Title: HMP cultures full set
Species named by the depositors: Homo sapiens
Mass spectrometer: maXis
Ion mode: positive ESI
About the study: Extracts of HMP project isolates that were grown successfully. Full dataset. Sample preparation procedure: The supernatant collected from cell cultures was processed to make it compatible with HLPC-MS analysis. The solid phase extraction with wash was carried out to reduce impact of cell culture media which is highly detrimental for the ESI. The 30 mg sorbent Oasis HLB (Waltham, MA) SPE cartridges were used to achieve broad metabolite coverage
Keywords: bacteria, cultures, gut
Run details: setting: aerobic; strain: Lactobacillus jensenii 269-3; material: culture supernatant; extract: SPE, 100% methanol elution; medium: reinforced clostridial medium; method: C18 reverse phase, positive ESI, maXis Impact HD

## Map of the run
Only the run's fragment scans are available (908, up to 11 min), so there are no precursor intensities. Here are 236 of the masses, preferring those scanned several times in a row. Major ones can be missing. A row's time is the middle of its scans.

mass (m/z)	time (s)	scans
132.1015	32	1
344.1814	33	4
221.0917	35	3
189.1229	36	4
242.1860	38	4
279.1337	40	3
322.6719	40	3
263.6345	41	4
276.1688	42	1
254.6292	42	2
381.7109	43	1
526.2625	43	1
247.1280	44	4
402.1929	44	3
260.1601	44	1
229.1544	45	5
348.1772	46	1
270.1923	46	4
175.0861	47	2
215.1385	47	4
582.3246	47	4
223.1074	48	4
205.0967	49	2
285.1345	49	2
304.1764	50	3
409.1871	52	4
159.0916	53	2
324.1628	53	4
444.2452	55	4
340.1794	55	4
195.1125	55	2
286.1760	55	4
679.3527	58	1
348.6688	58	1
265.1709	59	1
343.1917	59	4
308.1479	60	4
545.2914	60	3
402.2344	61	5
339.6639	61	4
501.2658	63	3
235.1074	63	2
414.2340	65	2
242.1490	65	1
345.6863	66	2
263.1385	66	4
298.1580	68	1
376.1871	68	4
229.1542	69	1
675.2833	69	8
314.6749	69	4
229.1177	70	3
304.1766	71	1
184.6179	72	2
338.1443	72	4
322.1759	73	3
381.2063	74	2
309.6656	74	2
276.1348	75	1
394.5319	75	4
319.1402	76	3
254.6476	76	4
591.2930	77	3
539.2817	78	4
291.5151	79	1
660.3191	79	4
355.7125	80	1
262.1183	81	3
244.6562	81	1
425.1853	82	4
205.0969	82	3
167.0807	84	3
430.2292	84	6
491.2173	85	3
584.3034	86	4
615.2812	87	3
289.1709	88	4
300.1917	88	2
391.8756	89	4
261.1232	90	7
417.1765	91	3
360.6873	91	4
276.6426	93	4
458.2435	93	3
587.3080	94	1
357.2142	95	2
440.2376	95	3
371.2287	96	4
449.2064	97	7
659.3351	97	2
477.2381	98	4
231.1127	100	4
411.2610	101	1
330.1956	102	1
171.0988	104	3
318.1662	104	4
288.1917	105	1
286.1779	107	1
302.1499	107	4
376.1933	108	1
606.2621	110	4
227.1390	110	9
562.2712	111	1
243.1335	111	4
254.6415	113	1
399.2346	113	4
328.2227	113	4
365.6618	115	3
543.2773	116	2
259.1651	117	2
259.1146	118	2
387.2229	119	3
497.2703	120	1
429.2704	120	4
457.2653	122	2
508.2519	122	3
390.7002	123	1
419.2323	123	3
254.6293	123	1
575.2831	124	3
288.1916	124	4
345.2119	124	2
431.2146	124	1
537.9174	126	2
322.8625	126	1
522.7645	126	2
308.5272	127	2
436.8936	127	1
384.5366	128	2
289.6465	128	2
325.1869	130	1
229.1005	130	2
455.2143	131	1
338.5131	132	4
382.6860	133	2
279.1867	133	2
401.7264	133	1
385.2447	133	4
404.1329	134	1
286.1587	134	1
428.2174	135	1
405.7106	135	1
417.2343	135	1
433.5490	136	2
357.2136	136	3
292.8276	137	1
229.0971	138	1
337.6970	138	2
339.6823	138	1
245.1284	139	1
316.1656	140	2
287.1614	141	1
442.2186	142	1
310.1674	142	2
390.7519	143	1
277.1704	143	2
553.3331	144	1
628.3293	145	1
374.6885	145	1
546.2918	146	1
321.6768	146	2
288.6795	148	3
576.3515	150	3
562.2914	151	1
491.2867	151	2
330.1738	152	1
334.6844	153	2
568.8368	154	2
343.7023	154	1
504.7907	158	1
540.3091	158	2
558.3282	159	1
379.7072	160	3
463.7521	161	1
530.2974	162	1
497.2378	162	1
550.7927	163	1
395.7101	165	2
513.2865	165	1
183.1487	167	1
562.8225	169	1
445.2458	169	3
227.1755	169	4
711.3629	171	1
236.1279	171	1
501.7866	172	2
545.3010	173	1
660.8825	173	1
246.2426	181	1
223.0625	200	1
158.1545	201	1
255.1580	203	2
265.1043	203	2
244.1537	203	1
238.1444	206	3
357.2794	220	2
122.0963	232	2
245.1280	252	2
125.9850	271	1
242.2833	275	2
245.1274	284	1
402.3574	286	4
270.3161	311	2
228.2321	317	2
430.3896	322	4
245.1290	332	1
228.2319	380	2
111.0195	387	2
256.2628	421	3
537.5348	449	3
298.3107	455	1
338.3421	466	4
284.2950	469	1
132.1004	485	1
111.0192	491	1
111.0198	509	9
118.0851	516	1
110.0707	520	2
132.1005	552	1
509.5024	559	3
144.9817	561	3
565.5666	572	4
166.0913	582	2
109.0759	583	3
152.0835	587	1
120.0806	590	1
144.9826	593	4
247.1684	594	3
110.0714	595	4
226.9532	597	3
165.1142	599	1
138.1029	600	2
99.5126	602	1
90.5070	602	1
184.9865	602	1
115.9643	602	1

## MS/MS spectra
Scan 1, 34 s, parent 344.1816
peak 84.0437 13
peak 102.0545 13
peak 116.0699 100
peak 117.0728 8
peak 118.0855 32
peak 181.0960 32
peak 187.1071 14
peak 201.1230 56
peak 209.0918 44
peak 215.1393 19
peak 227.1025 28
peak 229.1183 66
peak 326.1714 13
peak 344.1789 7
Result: Likely Glu-Val-Pro, CC(C)C(NC(=O)C(N)CCC(=O)O)C(=O)N1CCCC1C(=O)O or a close isomer (C15H25N3O6, [M+H]+). Confidence 0.71. Class: Carboxylic acids and derivatives.
Fragment ions:
  m/z 344.1789 C15H26N3O6+ precursor
  m/z 326.1714 C15H24N3O5+ loss of H2O
  m/z 229.1183 C10H17N2O4+ loss of C5H9NO2
  m/z 227.1025 C10H15N2O4+ loss of C5H11NO2
  m/z 215.1393 C10H19N2O3+ loss of C5H7NO3
  m/z 209.0918 C10H13N2O3+ loss of C5H13NO3
  m/z 201.1230 C9H17N2O3+ loss of C6H9NO3
  m/z 187.1071 C8H15N2O3+ loss of C7H11NO3
  m/z 181.0960 C9H13N2O2+ loss of C6H13NO4
  m/z 118.0855 C5H12NO2+
  m/z 116.0699 C5H10NO2+
  m/z 102.0545 C4H8NO2+
  m/z 84.0437 C4H6NO+

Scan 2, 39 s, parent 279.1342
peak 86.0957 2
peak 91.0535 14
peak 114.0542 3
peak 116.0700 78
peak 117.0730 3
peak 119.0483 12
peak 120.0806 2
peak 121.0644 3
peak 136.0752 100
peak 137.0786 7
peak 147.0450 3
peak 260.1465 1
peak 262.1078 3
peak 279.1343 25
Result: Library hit: tyrosyl-proline; C14H18N2O4; [M+H]+; NC(Cc1ccc(O)cc1)C(=O)N1CCCC1C(=O)O. A positional isomer or stereoisomer could give the same spectrum. (Organic acids and derivatives / Carboxylic acids and derivatives).
Fragment ions:
  m/z 279.1343 C14H19N2O4+ precursor
  m/z 262.1078 C14H16NO4+ loss of NH3
  m/z 136.0752 C8H10NO+ tyrosine immonium
  m/z 121.0644 C8H9O+ loss of C6H10N2O3
  m/z 119.0483 C8H7O+ loss of C6H12N2O3
  m/z 116.0700 C5H10NO2+ loss of C9H9NO2
  m/z 114.0542 C5H8NO2+ loss of C9H11NO2
  m/z 91.0535 C7H7+ benzyl/tropylium
  m/z 86.0957 C5H12N+ loss of C9H7NO4

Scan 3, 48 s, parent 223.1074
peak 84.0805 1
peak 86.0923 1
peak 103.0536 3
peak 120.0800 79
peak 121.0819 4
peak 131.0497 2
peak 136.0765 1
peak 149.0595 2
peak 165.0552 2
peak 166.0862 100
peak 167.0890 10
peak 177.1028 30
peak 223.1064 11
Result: Neutral formula C11H14N2O3 ([M+H]+); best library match Glycyl-L-phenylalanine, SMILES NCC(=O)NC(Cc1ccccc1)C(=O)O. A positional isomer or stereoisomer could give the same spectrum.
Fragment ions:
  m/z 223.1064 C11H15N2O3+ precursor
  m/z 177.1028 C10H13N2O+ loss of CH2O2
  m/z 166.0862 C9H12NO2+ loss of C2H3NO
  m/z 149.0595 C9H9O2+ loss of C2H6N2O
  m/z 131.0497 C9H7O+ loss of C2H8N2O2
  m/z 103.0536 C8H7+ loss of C3H8N2O3

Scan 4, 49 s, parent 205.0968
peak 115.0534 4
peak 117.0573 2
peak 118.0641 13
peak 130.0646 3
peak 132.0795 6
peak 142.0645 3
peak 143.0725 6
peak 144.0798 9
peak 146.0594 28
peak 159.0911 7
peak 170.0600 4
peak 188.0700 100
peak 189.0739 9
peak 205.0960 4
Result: Neutral formula C11H12N2O2 ([M+H]+); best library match Tryptophan, SMILES NC(Cc1c[nH]c2ccccc12)C(=O)O. The spectrum does not separate it from O=C(O)CNCc1c[nH]c2ccccc12.
Fragment ions:
  m/z 205.0960 C11H13N2O2+ precursor
  m/z 188.0700 C11H10NO2+ loss of NH3
  m/z 170.0600 C11H8NO+ loss of H2O + NH3
  m/z 159.0911 C10H11N2+ loss of CH2O2
  m/z 146.0594 C9H8NO+ loss of C2H5NO
  m/z 144.0798 C10H10N+ loss of CH3NO2
  m/z 142.0645 C10H8N+ loss of CH5NO2
  m/z 132.0795 C9H10N+ loss of C2H3NO2
  m/z 130.0646 C9H8N+ loss of C2H5NO2
  m/z 118.0641 C8H8N+ loss of C3H5NO2
  m/z 115.0534 C9H7+ loss of C2H6N2O2

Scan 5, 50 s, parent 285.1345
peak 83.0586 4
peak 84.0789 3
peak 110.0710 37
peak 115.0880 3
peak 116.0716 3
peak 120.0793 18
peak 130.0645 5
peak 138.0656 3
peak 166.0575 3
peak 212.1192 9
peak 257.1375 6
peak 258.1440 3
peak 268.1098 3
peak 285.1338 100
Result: [M+H]+ of C15H16N4O2; a weak lead is CYCLO(-HIS-PHE), O=C1NC(Cc2cnc[nH]2)C(=O)NC1Cc1ccccc1 or something close to it. Confidence 0.68. Class: Carboxylic acids and derivatives.
Fragment ions:
  m/z 285.1338 C15H17N4O2+ precursor
  m/z 257.1375 C14H17N4O+ loss of CO
  m/z 138.0656 C6H8N3O+ loss of C9H9NO
  m/z 130.0645 C9H8N+ loss of C6H9N3O2
  m/z 110.0710 C5H8N3+ loss of C10H9NO2

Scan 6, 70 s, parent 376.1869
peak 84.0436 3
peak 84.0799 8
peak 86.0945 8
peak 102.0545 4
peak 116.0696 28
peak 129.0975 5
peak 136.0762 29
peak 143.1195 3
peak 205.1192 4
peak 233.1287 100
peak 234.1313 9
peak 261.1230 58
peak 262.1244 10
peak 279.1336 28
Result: Likely Pro-Tyr-Pro, O=C(NC(Cc1ccc(O)cc1)C(=O)N1CCCC1C(=O)O)C1CCCN1 or a close isomer (C19H25N3O5, [M+H]+). Confidence 0.72.
Fragment ions:
  m/z 279.1336 C14H19N2O4+ loss of C5H7NO
  m/z 261.1230 C14H17N2O3+ loss of C5H9NO2
  m/z 233.1287 C13H17N2O2+ loss of C6H9NO3
  m/z 136.0762 C8H10NO+
  m/z 116.0696 C5H10NO2+
  m/z 84.0799 C5H10N+

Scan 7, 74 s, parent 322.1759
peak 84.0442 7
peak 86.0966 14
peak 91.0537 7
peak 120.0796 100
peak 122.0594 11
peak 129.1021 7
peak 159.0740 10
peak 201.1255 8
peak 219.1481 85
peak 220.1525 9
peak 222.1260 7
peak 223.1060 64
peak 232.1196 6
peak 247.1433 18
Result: Likely Val-Phe-Gly, CC(C)C(N)C(=O)NC(Cc1ccccc1)C(=O)NCC(=O)O or a close isomer (C16H23N3O4, [M+H]+). Confidence 0.75.
Fragment ions:
  m/z 247.1433 C14H19N2O2+ loss of C2H5NO2
  m/z 223.1060 C11H15N2O3+ loss of C5H9NO
  m/z 219.1481 C13H19N2O+ loss of C3H5NO3
  m/z 201.1255 C14H17O+ loss of C2H7N3O3
  m/z 122.0594 C7H8NO+
  m/z 91.0537 C7H7+
  m/z 86.0966 C5H12N+
  m/z 84.0442 C4H6NO+

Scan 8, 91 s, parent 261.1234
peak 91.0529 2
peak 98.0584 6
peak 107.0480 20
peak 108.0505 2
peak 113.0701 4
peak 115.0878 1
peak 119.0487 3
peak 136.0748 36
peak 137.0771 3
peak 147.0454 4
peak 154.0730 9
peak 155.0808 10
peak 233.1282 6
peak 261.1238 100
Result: Formula C14H16N2O3, ion [M+H]+. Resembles cyclo(tyrosyl-prolyl) (O=C1C(Cc2ccc(O)cc2)N=C(O)C2CCCN12) but not peak for peak; possibly an isomer. Belongs to Carboxylic acids and derivatives.
Fragment ions:
  m/z 261.1238 C14H17N2O3+ precursor
  m/z 233.1282 C13H17N2O2+ loss of CO
  m/z 155.0808 C7H11N2O2+ loss of C7H6O
  m/z 154.0730 C7H10N2O2+•
  m/z 136.0748 C8H10NO+ loss of C6H7NO2
  m/z 119.0487 C8H7O+ loss of C6H10N2O2
  m/z 113.0701 C5H9N2O+ loss of C9H8O2
  m/z 107.0480 C7H7O+ loss of C7H10N2O2
  m/z 98.0584 C5H8NO+ loss of C9H9NO2
  m/z 91.0529 C7H7+ loss of C7H10N2O3

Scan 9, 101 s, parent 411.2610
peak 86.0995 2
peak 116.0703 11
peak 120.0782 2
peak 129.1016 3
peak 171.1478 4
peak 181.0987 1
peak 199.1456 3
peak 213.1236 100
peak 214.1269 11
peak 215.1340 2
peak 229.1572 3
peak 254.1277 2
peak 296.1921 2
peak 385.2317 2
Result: Likely CC(C)C(N)C(=O)NC(C(=O)N1CCCC1C(=O)N1CCCC1C(=O)O)C(C)C or a close isomer (C20H34N4O5, [M+H]+). Confidence 0.76.
Fragment ions:
  m/z 213.1236 C10H17N2O3+ loss of C10H18N2O2
  m/z 171.1478 C9H19N2O+
  m/z 116.0703 C5H10NO2+

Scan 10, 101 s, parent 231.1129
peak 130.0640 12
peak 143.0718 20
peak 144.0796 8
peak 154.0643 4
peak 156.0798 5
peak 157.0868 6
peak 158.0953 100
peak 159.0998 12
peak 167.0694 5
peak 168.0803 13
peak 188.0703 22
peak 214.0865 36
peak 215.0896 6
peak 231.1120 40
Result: C13H14N2O2, seen as [M+H]+. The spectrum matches Tetrahydroharman-3-carboxylic acid, c1ccc2c3c([nH]c2c1)C(C)NC(C(=O)O)C3 (MSI level 2). Compound class: Alkaloids and derivatives / Harmala alkaloids.
Fragment ions:
  m/z 231.1120 C13H15N2O2+ precursor
  m/z 214.0865 C13H12NO2+ loss of NH3
  m/z 188.0703 C11H10NO2+ loss of C2H5N
  m/z 168.0803 C12H10N+ loss of CH5NO2
  m/z 158.0953 C11H12N+ loss of C2H3NO2
  m/z 156.0798 C11H10N+ loss of C2H5NO2
  m/z 154.0643 C11H8N+ loss of C2H7NO2
  m/z 144.0796 C10H10N+ loss of C3H5NO2
  m/z 143.0718 C10H9N+•
  m/z 130.0640 C9H8N+ indolylmethyl (quinolinium)

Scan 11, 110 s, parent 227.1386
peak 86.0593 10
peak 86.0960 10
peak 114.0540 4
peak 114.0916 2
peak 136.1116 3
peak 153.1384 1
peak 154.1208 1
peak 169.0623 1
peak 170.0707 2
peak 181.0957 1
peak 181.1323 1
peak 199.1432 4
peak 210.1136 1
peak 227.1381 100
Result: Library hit: cyclo(L-Leu-L-4-Hyp); C11H18N2O3; [M+H]+; CC(C)CC1NC(=O)C2CC(O)CN2C1=O. A positional isomer or stereoisomer could give the same spectrum.
Fragment ions:
  m/z 227.1381 C11H19N2O3+ precursor
  m/z 199.1432 C10H19N2O2+ loss of CO
  m/z 181.1323 C10H17N2O+ loss of CH2O2
  m/z 153.1384 C9H17N2+ loss of C2H2O3
  m/z 136.1116 C9H14N+ loss of C2H5NO3
  m/z 114.0916 C6H12NO+ loss of C5H7NO2
  m/z 114.0540 C5H8NO2+ loss of C6H11NO
  m/z 86.0960 C5H12N+ loss of C6H7NO3
  m/z 86.0593 C4H8NO+ loss of C7H11NO2

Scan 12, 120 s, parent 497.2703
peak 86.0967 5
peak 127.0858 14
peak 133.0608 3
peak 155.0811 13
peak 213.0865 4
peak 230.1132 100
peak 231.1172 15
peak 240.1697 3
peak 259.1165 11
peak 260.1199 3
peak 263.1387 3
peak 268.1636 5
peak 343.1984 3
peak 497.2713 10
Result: [M+H]+ of C22H36N6O7; a weak lead is CCC(C)C(NC(=O)C1CCCN1C(=O)CN)C(=O)N1CCCC1C(=O)NC(CC(N)=O)C(=O)O or something close to it. Confidence 0.52. Class: Polypeptides.
Fragment ions:
  m/z 497.2713 C22H37N6O7+ precursor
  m/z 268.1636 C13H22N3O3+
  m/z 230.1132 C9H16N3O4+
  m/z 155.0811 C7H11N2O2+
  m/z 127.0858 C6H11N2O+
  m/z 86.0967 C5H12N+

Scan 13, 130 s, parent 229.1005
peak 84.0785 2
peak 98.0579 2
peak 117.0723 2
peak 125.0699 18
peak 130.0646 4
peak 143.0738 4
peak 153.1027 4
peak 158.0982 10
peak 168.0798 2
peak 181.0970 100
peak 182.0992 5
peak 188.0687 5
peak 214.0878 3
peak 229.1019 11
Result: [M+H]+ of C10H16N2O2S; a weak lead is cyclo(methionylpropyl), CSCCC1NC(=O)C2CCCN2C1=O or something close to it. Confidence 0.64. Class: Carboxylic acids and derivatives.
Fragment ions:
  m/z 229.1019 C10H17N2O2S+ precursor
  m/z 181.0970 C9H13N2O2+ loss of CH4S
  m/z 158.0982 C8H16NS+ loss of C2HNO2
  m/z 125.0699 C6H9N2O+ loss of C4H8OS

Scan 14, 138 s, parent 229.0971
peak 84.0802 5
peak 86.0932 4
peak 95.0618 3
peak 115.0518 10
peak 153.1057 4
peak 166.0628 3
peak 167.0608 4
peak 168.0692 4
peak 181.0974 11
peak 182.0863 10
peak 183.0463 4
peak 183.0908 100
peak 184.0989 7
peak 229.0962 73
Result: Tentatively CC1=NC(C(=O)O)Cc2c1[nH]c1ccccc21 (C13H12N2O2, [M+H]+). A better scan would help confirm this. Confidence 0.56.
Fragment ions:
  m/z 229.0962 C13H13N2O2+ precursor
  m/z 183.0908 C12H11N2+ loss of CH2O2
Possible structures for C13H12N2O2 [M+H]+ (probability):
  CC1=NC(C(=O)O)Cc2c1[nH]c1ccccc21: 0.56
  none of these: 0.44

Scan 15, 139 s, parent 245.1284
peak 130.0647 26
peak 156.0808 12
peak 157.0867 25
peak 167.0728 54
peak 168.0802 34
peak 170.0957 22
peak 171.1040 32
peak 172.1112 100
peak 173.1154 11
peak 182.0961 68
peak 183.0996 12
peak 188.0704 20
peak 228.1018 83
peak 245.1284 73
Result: [M+H]+ of C14H16N2O2; a weak lead is CC1(C)NC(C(=O)O)Cc2c1[nH]c1ccccc21 or something close to it. Confidence 0.50.
Fragment ions:
  m/z 245.1284 C14H17N2O2+ precursor
  m/z 228.1018 C14H14NO2+ loss of NH3
  m/z 188.0704 C11H10NO2+ loss of C3H7N
  m/z 182.0961 C13H12N+ loss of CH5NO2
  m/z 172.1112 C12H14N+ loss of C2H3NO2
  m/z 171.1040 C12H13N+•
  m/z 170.0957 C12H12N+ loss of C2H5NO2
  m/z 168.0802 C12H10N+ loss of C2H7NO2
  m/z 167.0728 C12H9N+•
  m/z 157.0867 C11H11N+•
  m/z 156.0808 C11H10N+ loss of C3H7NO2
  m/z 130.0647 C9H8N+ loss of C5H9NO2
Possible structures for C14H16N2O2 [M+H]+ (probability):
  CC1(C)NC(C(=O)O)Cc2c1[nH]c1ccccc21: 0.36
  CCC1NC(C(=O)O)Cc2c1[nH]c1ccccc21: 0.18
  none of these: 0.46

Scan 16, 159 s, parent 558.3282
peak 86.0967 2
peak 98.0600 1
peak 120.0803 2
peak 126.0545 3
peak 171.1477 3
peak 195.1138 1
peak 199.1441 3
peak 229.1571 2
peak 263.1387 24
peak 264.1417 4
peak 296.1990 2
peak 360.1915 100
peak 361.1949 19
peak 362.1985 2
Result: Likely CC(C)C(N)C(=O)NC(C(=O)N1CCCC1C(=O)N1CCCC1C(=O)NC(Cc1ccccc1)C(=O)O)C(C)C or a close isomer (C29H43N5O6, [M+H]+). Confidence 0.78. Class: Polypeptides.
Fragment ions:
  m/z 360.1915 C19H26N3O4+ loss of C10H18N2O2
  m/z 263.1387 C14H19N2O3+

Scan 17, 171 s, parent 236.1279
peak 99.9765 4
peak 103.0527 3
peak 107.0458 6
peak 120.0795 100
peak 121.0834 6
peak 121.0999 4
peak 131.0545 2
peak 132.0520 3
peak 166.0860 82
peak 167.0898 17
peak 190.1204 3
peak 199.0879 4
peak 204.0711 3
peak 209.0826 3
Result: Putatively Phe-C4:0 (C13H17NO3, [M+H]+): CCCC(=O)NC(Cc1ccccc1)C(=O)O.
Fragment ions:
  m/z 190.1204 C12H16NO+ loss of CH2O2
  m/z 166.0860 C9H12NO2+ loss of C4H6O
  m/z 103.0527 C8H7+ loss of C5H11NO3

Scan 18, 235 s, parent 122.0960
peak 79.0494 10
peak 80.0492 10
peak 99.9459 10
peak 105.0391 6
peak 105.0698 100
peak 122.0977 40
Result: Phenethylamine, NCCc1ccccc1; C8H11N, [M+H]+. No standard was run. Confidence 0.91. Class: Benzene and substituted derivatives.
Fragment ions:
  m/z 105.0698 C8H9+ loss of NH3
  m/z 80.0492 C5H6N+ loss of C3H6
Possible structures for C8H11N [M+H]+ (probability):
  Phenethylamine, NCCc1ccccc1: 0.91
  none of these: 0.09

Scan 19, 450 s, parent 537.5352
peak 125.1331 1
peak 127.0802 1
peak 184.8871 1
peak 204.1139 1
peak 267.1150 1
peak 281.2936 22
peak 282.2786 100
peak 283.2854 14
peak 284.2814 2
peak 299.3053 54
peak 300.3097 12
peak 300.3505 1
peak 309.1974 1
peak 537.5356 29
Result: [M+H]+ of C34H68N2O2; a weak lead is N-[2-(hexadecanoylamino)ethyl]hexadecanamide, CCCCCCCCCCCCCCCC(=O)NCCNC(=O)CCCCCCCCCCCCCCC or something close to it. Confidence 0.68. Class: Fatty Acyls.
Fragment ions:
  m/z 537.5356 C34H69N2O2+ precursor
  m/z 299.3053 C18H39N2O+
  m/z 282.2786 C18H36NO+
  m/z 281.2936 C18H37N2+

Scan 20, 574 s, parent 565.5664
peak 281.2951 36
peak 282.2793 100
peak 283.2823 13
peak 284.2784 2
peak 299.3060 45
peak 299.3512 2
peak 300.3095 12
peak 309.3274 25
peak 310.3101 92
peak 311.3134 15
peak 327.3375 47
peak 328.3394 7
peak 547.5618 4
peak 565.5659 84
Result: Likely N-[2-(hexadecanoylamino)ethyl]octadecanamide, CCCCCCCCCCCCCCCCCC(=O)NCCNC(=O)CCCCCCCCCCCCCCC or a close isomer (C36H72N2O2, [M+H]+). Confidence 0.73.
Fragment ions:
  m/z 565.5659 C36H73N2O2+ precursor
  m/z 327.3375 C20H43N2O+
  m/z 310.3101 C20H40NO+
  m/z 309.3274 C20H41N2+
  m/z 299.3060 C18H39N2O+
  m/z 282.2793 C18H36NO+
  m/z 281.2951 C18H37N2+

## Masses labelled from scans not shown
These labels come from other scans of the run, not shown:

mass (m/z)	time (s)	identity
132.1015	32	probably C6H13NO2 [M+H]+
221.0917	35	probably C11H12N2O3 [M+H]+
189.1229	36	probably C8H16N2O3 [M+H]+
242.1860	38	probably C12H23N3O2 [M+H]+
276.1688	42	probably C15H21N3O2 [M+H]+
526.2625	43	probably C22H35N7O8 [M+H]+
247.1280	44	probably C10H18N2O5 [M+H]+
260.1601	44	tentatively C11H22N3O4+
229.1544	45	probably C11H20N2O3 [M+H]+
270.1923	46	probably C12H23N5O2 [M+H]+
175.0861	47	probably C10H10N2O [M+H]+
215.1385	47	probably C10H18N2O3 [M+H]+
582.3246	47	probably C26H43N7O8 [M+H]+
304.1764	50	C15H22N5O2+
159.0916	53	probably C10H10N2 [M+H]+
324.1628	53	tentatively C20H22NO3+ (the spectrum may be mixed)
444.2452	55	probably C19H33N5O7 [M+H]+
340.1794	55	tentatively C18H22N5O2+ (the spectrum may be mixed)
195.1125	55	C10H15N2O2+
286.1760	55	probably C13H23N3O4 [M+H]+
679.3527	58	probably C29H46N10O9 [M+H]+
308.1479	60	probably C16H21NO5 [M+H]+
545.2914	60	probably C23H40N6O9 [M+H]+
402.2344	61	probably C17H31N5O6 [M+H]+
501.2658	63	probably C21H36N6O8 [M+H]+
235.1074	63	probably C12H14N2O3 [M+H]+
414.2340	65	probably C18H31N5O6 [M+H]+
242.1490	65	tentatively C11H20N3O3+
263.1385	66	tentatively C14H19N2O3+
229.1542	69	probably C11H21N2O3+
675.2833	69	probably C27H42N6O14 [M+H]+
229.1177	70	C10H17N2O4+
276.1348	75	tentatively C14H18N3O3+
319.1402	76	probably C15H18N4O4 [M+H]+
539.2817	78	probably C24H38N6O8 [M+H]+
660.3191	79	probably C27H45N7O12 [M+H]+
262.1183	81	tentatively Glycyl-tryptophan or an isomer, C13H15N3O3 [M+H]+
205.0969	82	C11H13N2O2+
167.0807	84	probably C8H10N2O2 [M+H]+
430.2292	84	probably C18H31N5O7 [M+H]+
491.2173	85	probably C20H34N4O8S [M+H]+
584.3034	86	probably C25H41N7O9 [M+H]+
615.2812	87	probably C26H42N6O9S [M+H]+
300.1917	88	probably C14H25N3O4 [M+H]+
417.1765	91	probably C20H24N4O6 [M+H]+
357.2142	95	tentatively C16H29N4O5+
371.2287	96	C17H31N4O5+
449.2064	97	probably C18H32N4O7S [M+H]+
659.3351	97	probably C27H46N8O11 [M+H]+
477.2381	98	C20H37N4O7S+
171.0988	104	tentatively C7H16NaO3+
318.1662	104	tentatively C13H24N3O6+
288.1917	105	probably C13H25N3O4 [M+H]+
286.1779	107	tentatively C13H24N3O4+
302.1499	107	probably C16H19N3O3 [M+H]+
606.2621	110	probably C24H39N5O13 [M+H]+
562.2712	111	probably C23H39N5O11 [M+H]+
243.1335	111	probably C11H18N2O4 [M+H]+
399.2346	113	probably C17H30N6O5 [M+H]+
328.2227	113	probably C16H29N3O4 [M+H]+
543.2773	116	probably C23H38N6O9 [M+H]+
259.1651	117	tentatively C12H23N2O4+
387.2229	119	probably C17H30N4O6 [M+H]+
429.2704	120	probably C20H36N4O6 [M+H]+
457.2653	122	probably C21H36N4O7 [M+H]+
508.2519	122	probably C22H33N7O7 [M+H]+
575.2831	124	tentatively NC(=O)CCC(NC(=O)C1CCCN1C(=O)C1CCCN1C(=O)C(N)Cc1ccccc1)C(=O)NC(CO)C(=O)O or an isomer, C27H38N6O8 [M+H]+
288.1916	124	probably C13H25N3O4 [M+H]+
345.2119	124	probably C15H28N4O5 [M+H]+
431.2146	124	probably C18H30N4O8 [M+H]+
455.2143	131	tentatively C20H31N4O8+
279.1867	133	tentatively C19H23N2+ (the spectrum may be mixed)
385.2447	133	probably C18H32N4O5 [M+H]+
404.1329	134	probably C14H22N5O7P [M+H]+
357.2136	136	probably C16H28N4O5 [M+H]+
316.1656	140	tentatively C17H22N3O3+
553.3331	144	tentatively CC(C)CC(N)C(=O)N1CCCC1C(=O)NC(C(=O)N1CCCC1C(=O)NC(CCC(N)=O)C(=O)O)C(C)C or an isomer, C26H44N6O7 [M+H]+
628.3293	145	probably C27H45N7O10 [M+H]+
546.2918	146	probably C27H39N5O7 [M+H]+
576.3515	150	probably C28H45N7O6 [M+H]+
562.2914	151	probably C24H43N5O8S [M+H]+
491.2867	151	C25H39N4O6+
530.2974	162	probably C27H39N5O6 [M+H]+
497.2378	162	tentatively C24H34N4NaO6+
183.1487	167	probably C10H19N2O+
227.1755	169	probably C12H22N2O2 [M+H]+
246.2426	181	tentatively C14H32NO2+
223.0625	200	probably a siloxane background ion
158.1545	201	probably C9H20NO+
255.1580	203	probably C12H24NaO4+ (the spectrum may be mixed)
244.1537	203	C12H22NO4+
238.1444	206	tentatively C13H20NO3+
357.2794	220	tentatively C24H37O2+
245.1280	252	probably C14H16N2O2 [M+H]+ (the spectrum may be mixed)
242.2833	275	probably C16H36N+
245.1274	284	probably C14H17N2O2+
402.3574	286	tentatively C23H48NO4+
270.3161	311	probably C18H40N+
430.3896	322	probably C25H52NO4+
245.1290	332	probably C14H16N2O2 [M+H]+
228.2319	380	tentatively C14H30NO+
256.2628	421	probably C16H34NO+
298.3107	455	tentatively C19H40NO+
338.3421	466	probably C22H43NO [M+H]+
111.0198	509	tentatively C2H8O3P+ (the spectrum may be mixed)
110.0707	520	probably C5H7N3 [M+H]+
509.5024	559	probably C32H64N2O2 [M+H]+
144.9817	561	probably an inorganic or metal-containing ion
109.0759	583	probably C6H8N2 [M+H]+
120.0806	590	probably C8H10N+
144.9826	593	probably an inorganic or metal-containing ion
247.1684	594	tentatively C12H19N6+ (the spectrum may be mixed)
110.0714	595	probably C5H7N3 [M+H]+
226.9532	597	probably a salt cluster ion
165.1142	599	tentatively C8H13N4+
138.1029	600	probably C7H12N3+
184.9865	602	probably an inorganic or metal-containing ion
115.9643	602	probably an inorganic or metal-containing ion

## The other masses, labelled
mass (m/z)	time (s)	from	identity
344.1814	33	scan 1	likely Glu-Val-Pro or an isomer, C15H25N3O6 [M+H]+
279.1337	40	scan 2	putatively tyrosyl-proline, C14H18N2O4 [M+H]+
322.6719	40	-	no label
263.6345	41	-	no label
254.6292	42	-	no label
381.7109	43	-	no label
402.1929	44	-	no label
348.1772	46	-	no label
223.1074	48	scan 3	putatively Glycyl-L-phenylalanine, C11H14N2O3 [M+H]+
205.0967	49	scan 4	putatively Tryptophan or an isomer, C11H12N2O2 [M+H]+
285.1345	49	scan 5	tentatively CYCLO(-HIS-PHE) or an isomer, C15H16N4O2 [M+H]+
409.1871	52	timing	probably [2M+H]+ of the molecule that gives 205.0967 (putatively Tryptophan or an isomer)
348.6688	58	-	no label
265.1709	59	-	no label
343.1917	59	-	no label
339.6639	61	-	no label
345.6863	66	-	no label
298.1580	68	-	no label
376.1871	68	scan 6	likely Pro-Tyr-Pro or an isomer, C19H25N3O5 [M+H]+
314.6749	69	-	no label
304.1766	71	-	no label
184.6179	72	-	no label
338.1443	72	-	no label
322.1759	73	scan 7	likely Val-Phe-Gly or an isomer, C16H23N3O4 [M+H]+
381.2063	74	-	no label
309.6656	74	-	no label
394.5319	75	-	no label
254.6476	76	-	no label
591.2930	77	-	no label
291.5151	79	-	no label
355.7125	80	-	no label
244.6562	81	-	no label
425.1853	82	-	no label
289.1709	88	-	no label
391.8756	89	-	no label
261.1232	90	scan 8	tentatively cyclo(tyrosyl-prolyl) or an isomer, C14H16N2O3 [M+H]+
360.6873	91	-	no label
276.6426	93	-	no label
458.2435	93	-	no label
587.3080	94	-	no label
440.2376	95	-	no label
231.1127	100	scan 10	putatively Tetrahydroharman-3-carboxylic acid, C13H14N2O2 [M+H]+
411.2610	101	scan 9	likely CC(C)C(N)C(=O)NC(C(=O)N1CCCC1C(=O)N1CCCC1C(=O)O)C(C)C or an isomer, C20H34N4O5 [M+H]+
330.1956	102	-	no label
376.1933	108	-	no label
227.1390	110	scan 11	putatively cyclo(L-Leu-L-4-Hyp) or an isomer, C11H18N2O3 [M+H]+
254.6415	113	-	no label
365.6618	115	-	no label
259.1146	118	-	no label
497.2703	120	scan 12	tentatively CCC(C)C(NC(=O)C1CCCN1C(=O)CN)C(=O)N1CCCC1C(=O)NC(CC(N)=O)C(=O)O or an isomer, C22H36N6O7 [M+H]+
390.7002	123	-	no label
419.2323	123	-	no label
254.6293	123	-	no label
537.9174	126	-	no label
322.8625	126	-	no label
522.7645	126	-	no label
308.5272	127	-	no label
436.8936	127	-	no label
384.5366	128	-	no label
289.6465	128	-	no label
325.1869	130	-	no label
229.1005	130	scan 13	tentatively cyclo(methionylpropyl) or an isomer, C10H16N2O2S [M+H]+
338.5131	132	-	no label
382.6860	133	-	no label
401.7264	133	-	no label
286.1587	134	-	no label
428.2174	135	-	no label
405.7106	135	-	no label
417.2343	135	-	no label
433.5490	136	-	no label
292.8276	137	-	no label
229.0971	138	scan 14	tentatively CC1=NC(C(=O)O)Cc2c1[nH]c1ccccc21, C13H12N2O2 [M+H]+
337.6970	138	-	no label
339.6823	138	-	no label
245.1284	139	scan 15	tentatively CC1(C)NC(C(=O)O)Cc2c1[nH]c1ccccc21 or an isomer, C14H16N2O2 [M+H]+
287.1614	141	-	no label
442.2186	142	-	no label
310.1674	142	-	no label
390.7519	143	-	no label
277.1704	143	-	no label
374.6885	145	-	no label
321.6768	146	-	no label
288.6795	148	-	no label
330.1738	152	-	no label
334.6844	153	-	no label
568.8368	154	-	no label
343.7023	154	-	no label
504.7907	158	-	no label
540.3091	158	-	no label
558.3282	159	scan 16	likely CC(C)C(N)C(=O)NC(C(=O)N1CCCC1C(=O)N1CCCC1C(=O)NC(Cc1ccccc1)C(=O)O)C(C)C or an isomer, C29H43N5O6 [M+H]+
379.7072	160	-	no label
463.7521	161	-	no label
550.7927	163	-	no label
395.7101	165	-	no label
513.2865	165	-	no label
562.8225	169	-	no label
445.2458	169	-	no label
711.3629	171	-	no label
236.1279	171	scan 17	putatively Phe-C4:0, C13H17NO3 [M+H]+
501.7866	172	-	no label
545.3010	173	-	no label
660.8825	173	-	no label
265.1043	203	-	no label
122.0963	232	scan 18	Phenethylamine, C8H11N [M+H]+
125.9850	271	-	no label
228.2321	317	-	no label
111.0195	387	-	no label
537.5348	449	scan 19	tentatively N-[2-(hexadecanoylamino)ethyl]hexadecanamide or an isomer, C34H68N2O2 [M+H]+, usually a lab contaminant
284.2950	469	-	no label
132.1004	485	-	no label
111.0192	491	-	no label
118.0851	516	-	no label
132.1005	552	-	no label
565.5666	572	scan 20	likely N-[2-(hexadecanoylamino)ethyl]octadecanamide or an isomer, C36H72N2O2 [M+H]+, usually a lab contaminant
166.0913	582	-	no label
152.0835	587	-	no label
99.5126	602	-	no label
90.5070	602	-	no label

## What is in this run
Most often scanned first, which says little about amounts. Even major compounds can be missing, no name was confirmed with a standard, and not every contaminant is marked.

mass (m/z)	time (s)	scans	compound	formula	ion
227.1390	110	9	putatively cyclo(L-Leu-L-4-Hyp) or an isomer	C11H18N2O3	[M+H]+
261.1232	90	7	tentatively cyclo(tyrosyl-prolyl) or an isomer	C14H16N2O3	[M+H]+
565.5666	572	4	likely N-[2-(hexadecanoylamino)ethyl]octadecanamide or an isomer, usually a lab contaminant	C36H72N2O2	[M+H]+
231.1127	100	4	putatively Tetrahydroharman-3-carboxylic acid	C13H14N2O2	[M+H]+
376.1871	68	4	likely Pro-Tyr-Pro or an isomer	C19H25N3O5	[M+H]+
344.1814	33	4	likely Glu-Val-Pro or an isomer	C15H25N3O6	[M+H]+
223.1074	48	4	putatively Glycyl-L-phenylalanine	C11H14N2O3	[M+H]+
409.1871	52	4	putatively Tryptophan or an isomer	C11H12N2O2	probably [2M+H]+
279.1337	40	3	putatively tyrosyl-proline	C14H18N2O4	[M+H]+
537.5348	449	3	tentatively N-[2-(hexadecanoylamino)ethyl]hexadecanamide or an isomer, usually a lab contaminant	C34H68N2O2	[M+H]+
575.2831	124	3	tentatively NC(=O)CCC(NC(=O)C1CCCN1C(=O)C1CCCN1C(=O)C(N)Cc1ccccc1)C(=O)NC(CO)C(=O)O or an isomer	C27H38N6O8	[M+H]+
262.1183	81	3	tentatively Glycyl-tryptophan or an isomer	C13H15N3O3	[M+H]+
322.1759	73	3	likely Val-Phe-Gly or an isomer	C16H23N3O4	[M+H]+
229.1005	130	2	tentatively cyclo(methionylpropyl) or an isomer	C10H16N2O2S	[M+H]+
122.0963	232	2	Phenethylamine	C8H11N	[M+H]+
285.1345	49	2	tentatively CYCLO(-HIS-PHE) or an isomer	C15H16N4O2	[M+H]+
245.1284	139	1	tentatively CC1(C)NC(C(=O)O)Cc2c1[nH]c1ccccc21 or an isomer	C14H16N2O2	[M+H]+
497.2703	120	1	tentatively CCC(C)C(NC(=O)C1CCCN1C(=O)CN)C(=O)N1CCCC1C(=O)NC(CC(N)=O)C(=O)O or an isomer	C22H36N6O7	[M+H]+
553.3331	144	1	tentatively CC(C)CC(N)C(=O)N1CCCC1C(=O)NC(C(=O)N1CCCC1C(=O)NC(CCC(N)=O)C(=O)O)C(C)C or an isomer	C26H44N6O7	[M+H]+
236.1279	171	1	putatively Phe-C4:0	C13H17NO3	[M+H]+
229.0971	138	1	tentatively CC1=NC(C(=O)O)Cc2c1[nH]c1ccccc21	C13H12N2O2	[M+H]+
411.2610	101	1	likely CC(C)C(N)C(=O)NC(C(=O)N1CCCC1C(=O)N1CCCC1C(=O)O)C(C)C or an isomer	C20H34N4O5	[M+H]+
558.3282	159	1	likely CC(C)C(N)C(=O)NC(C(=O)N1CCCC1C(=O)N1CCCC1C(=O)NC(Cc1ccccc1)C(=O)O)C(C)C or an isomer	C29H43N5O6	[M+H]+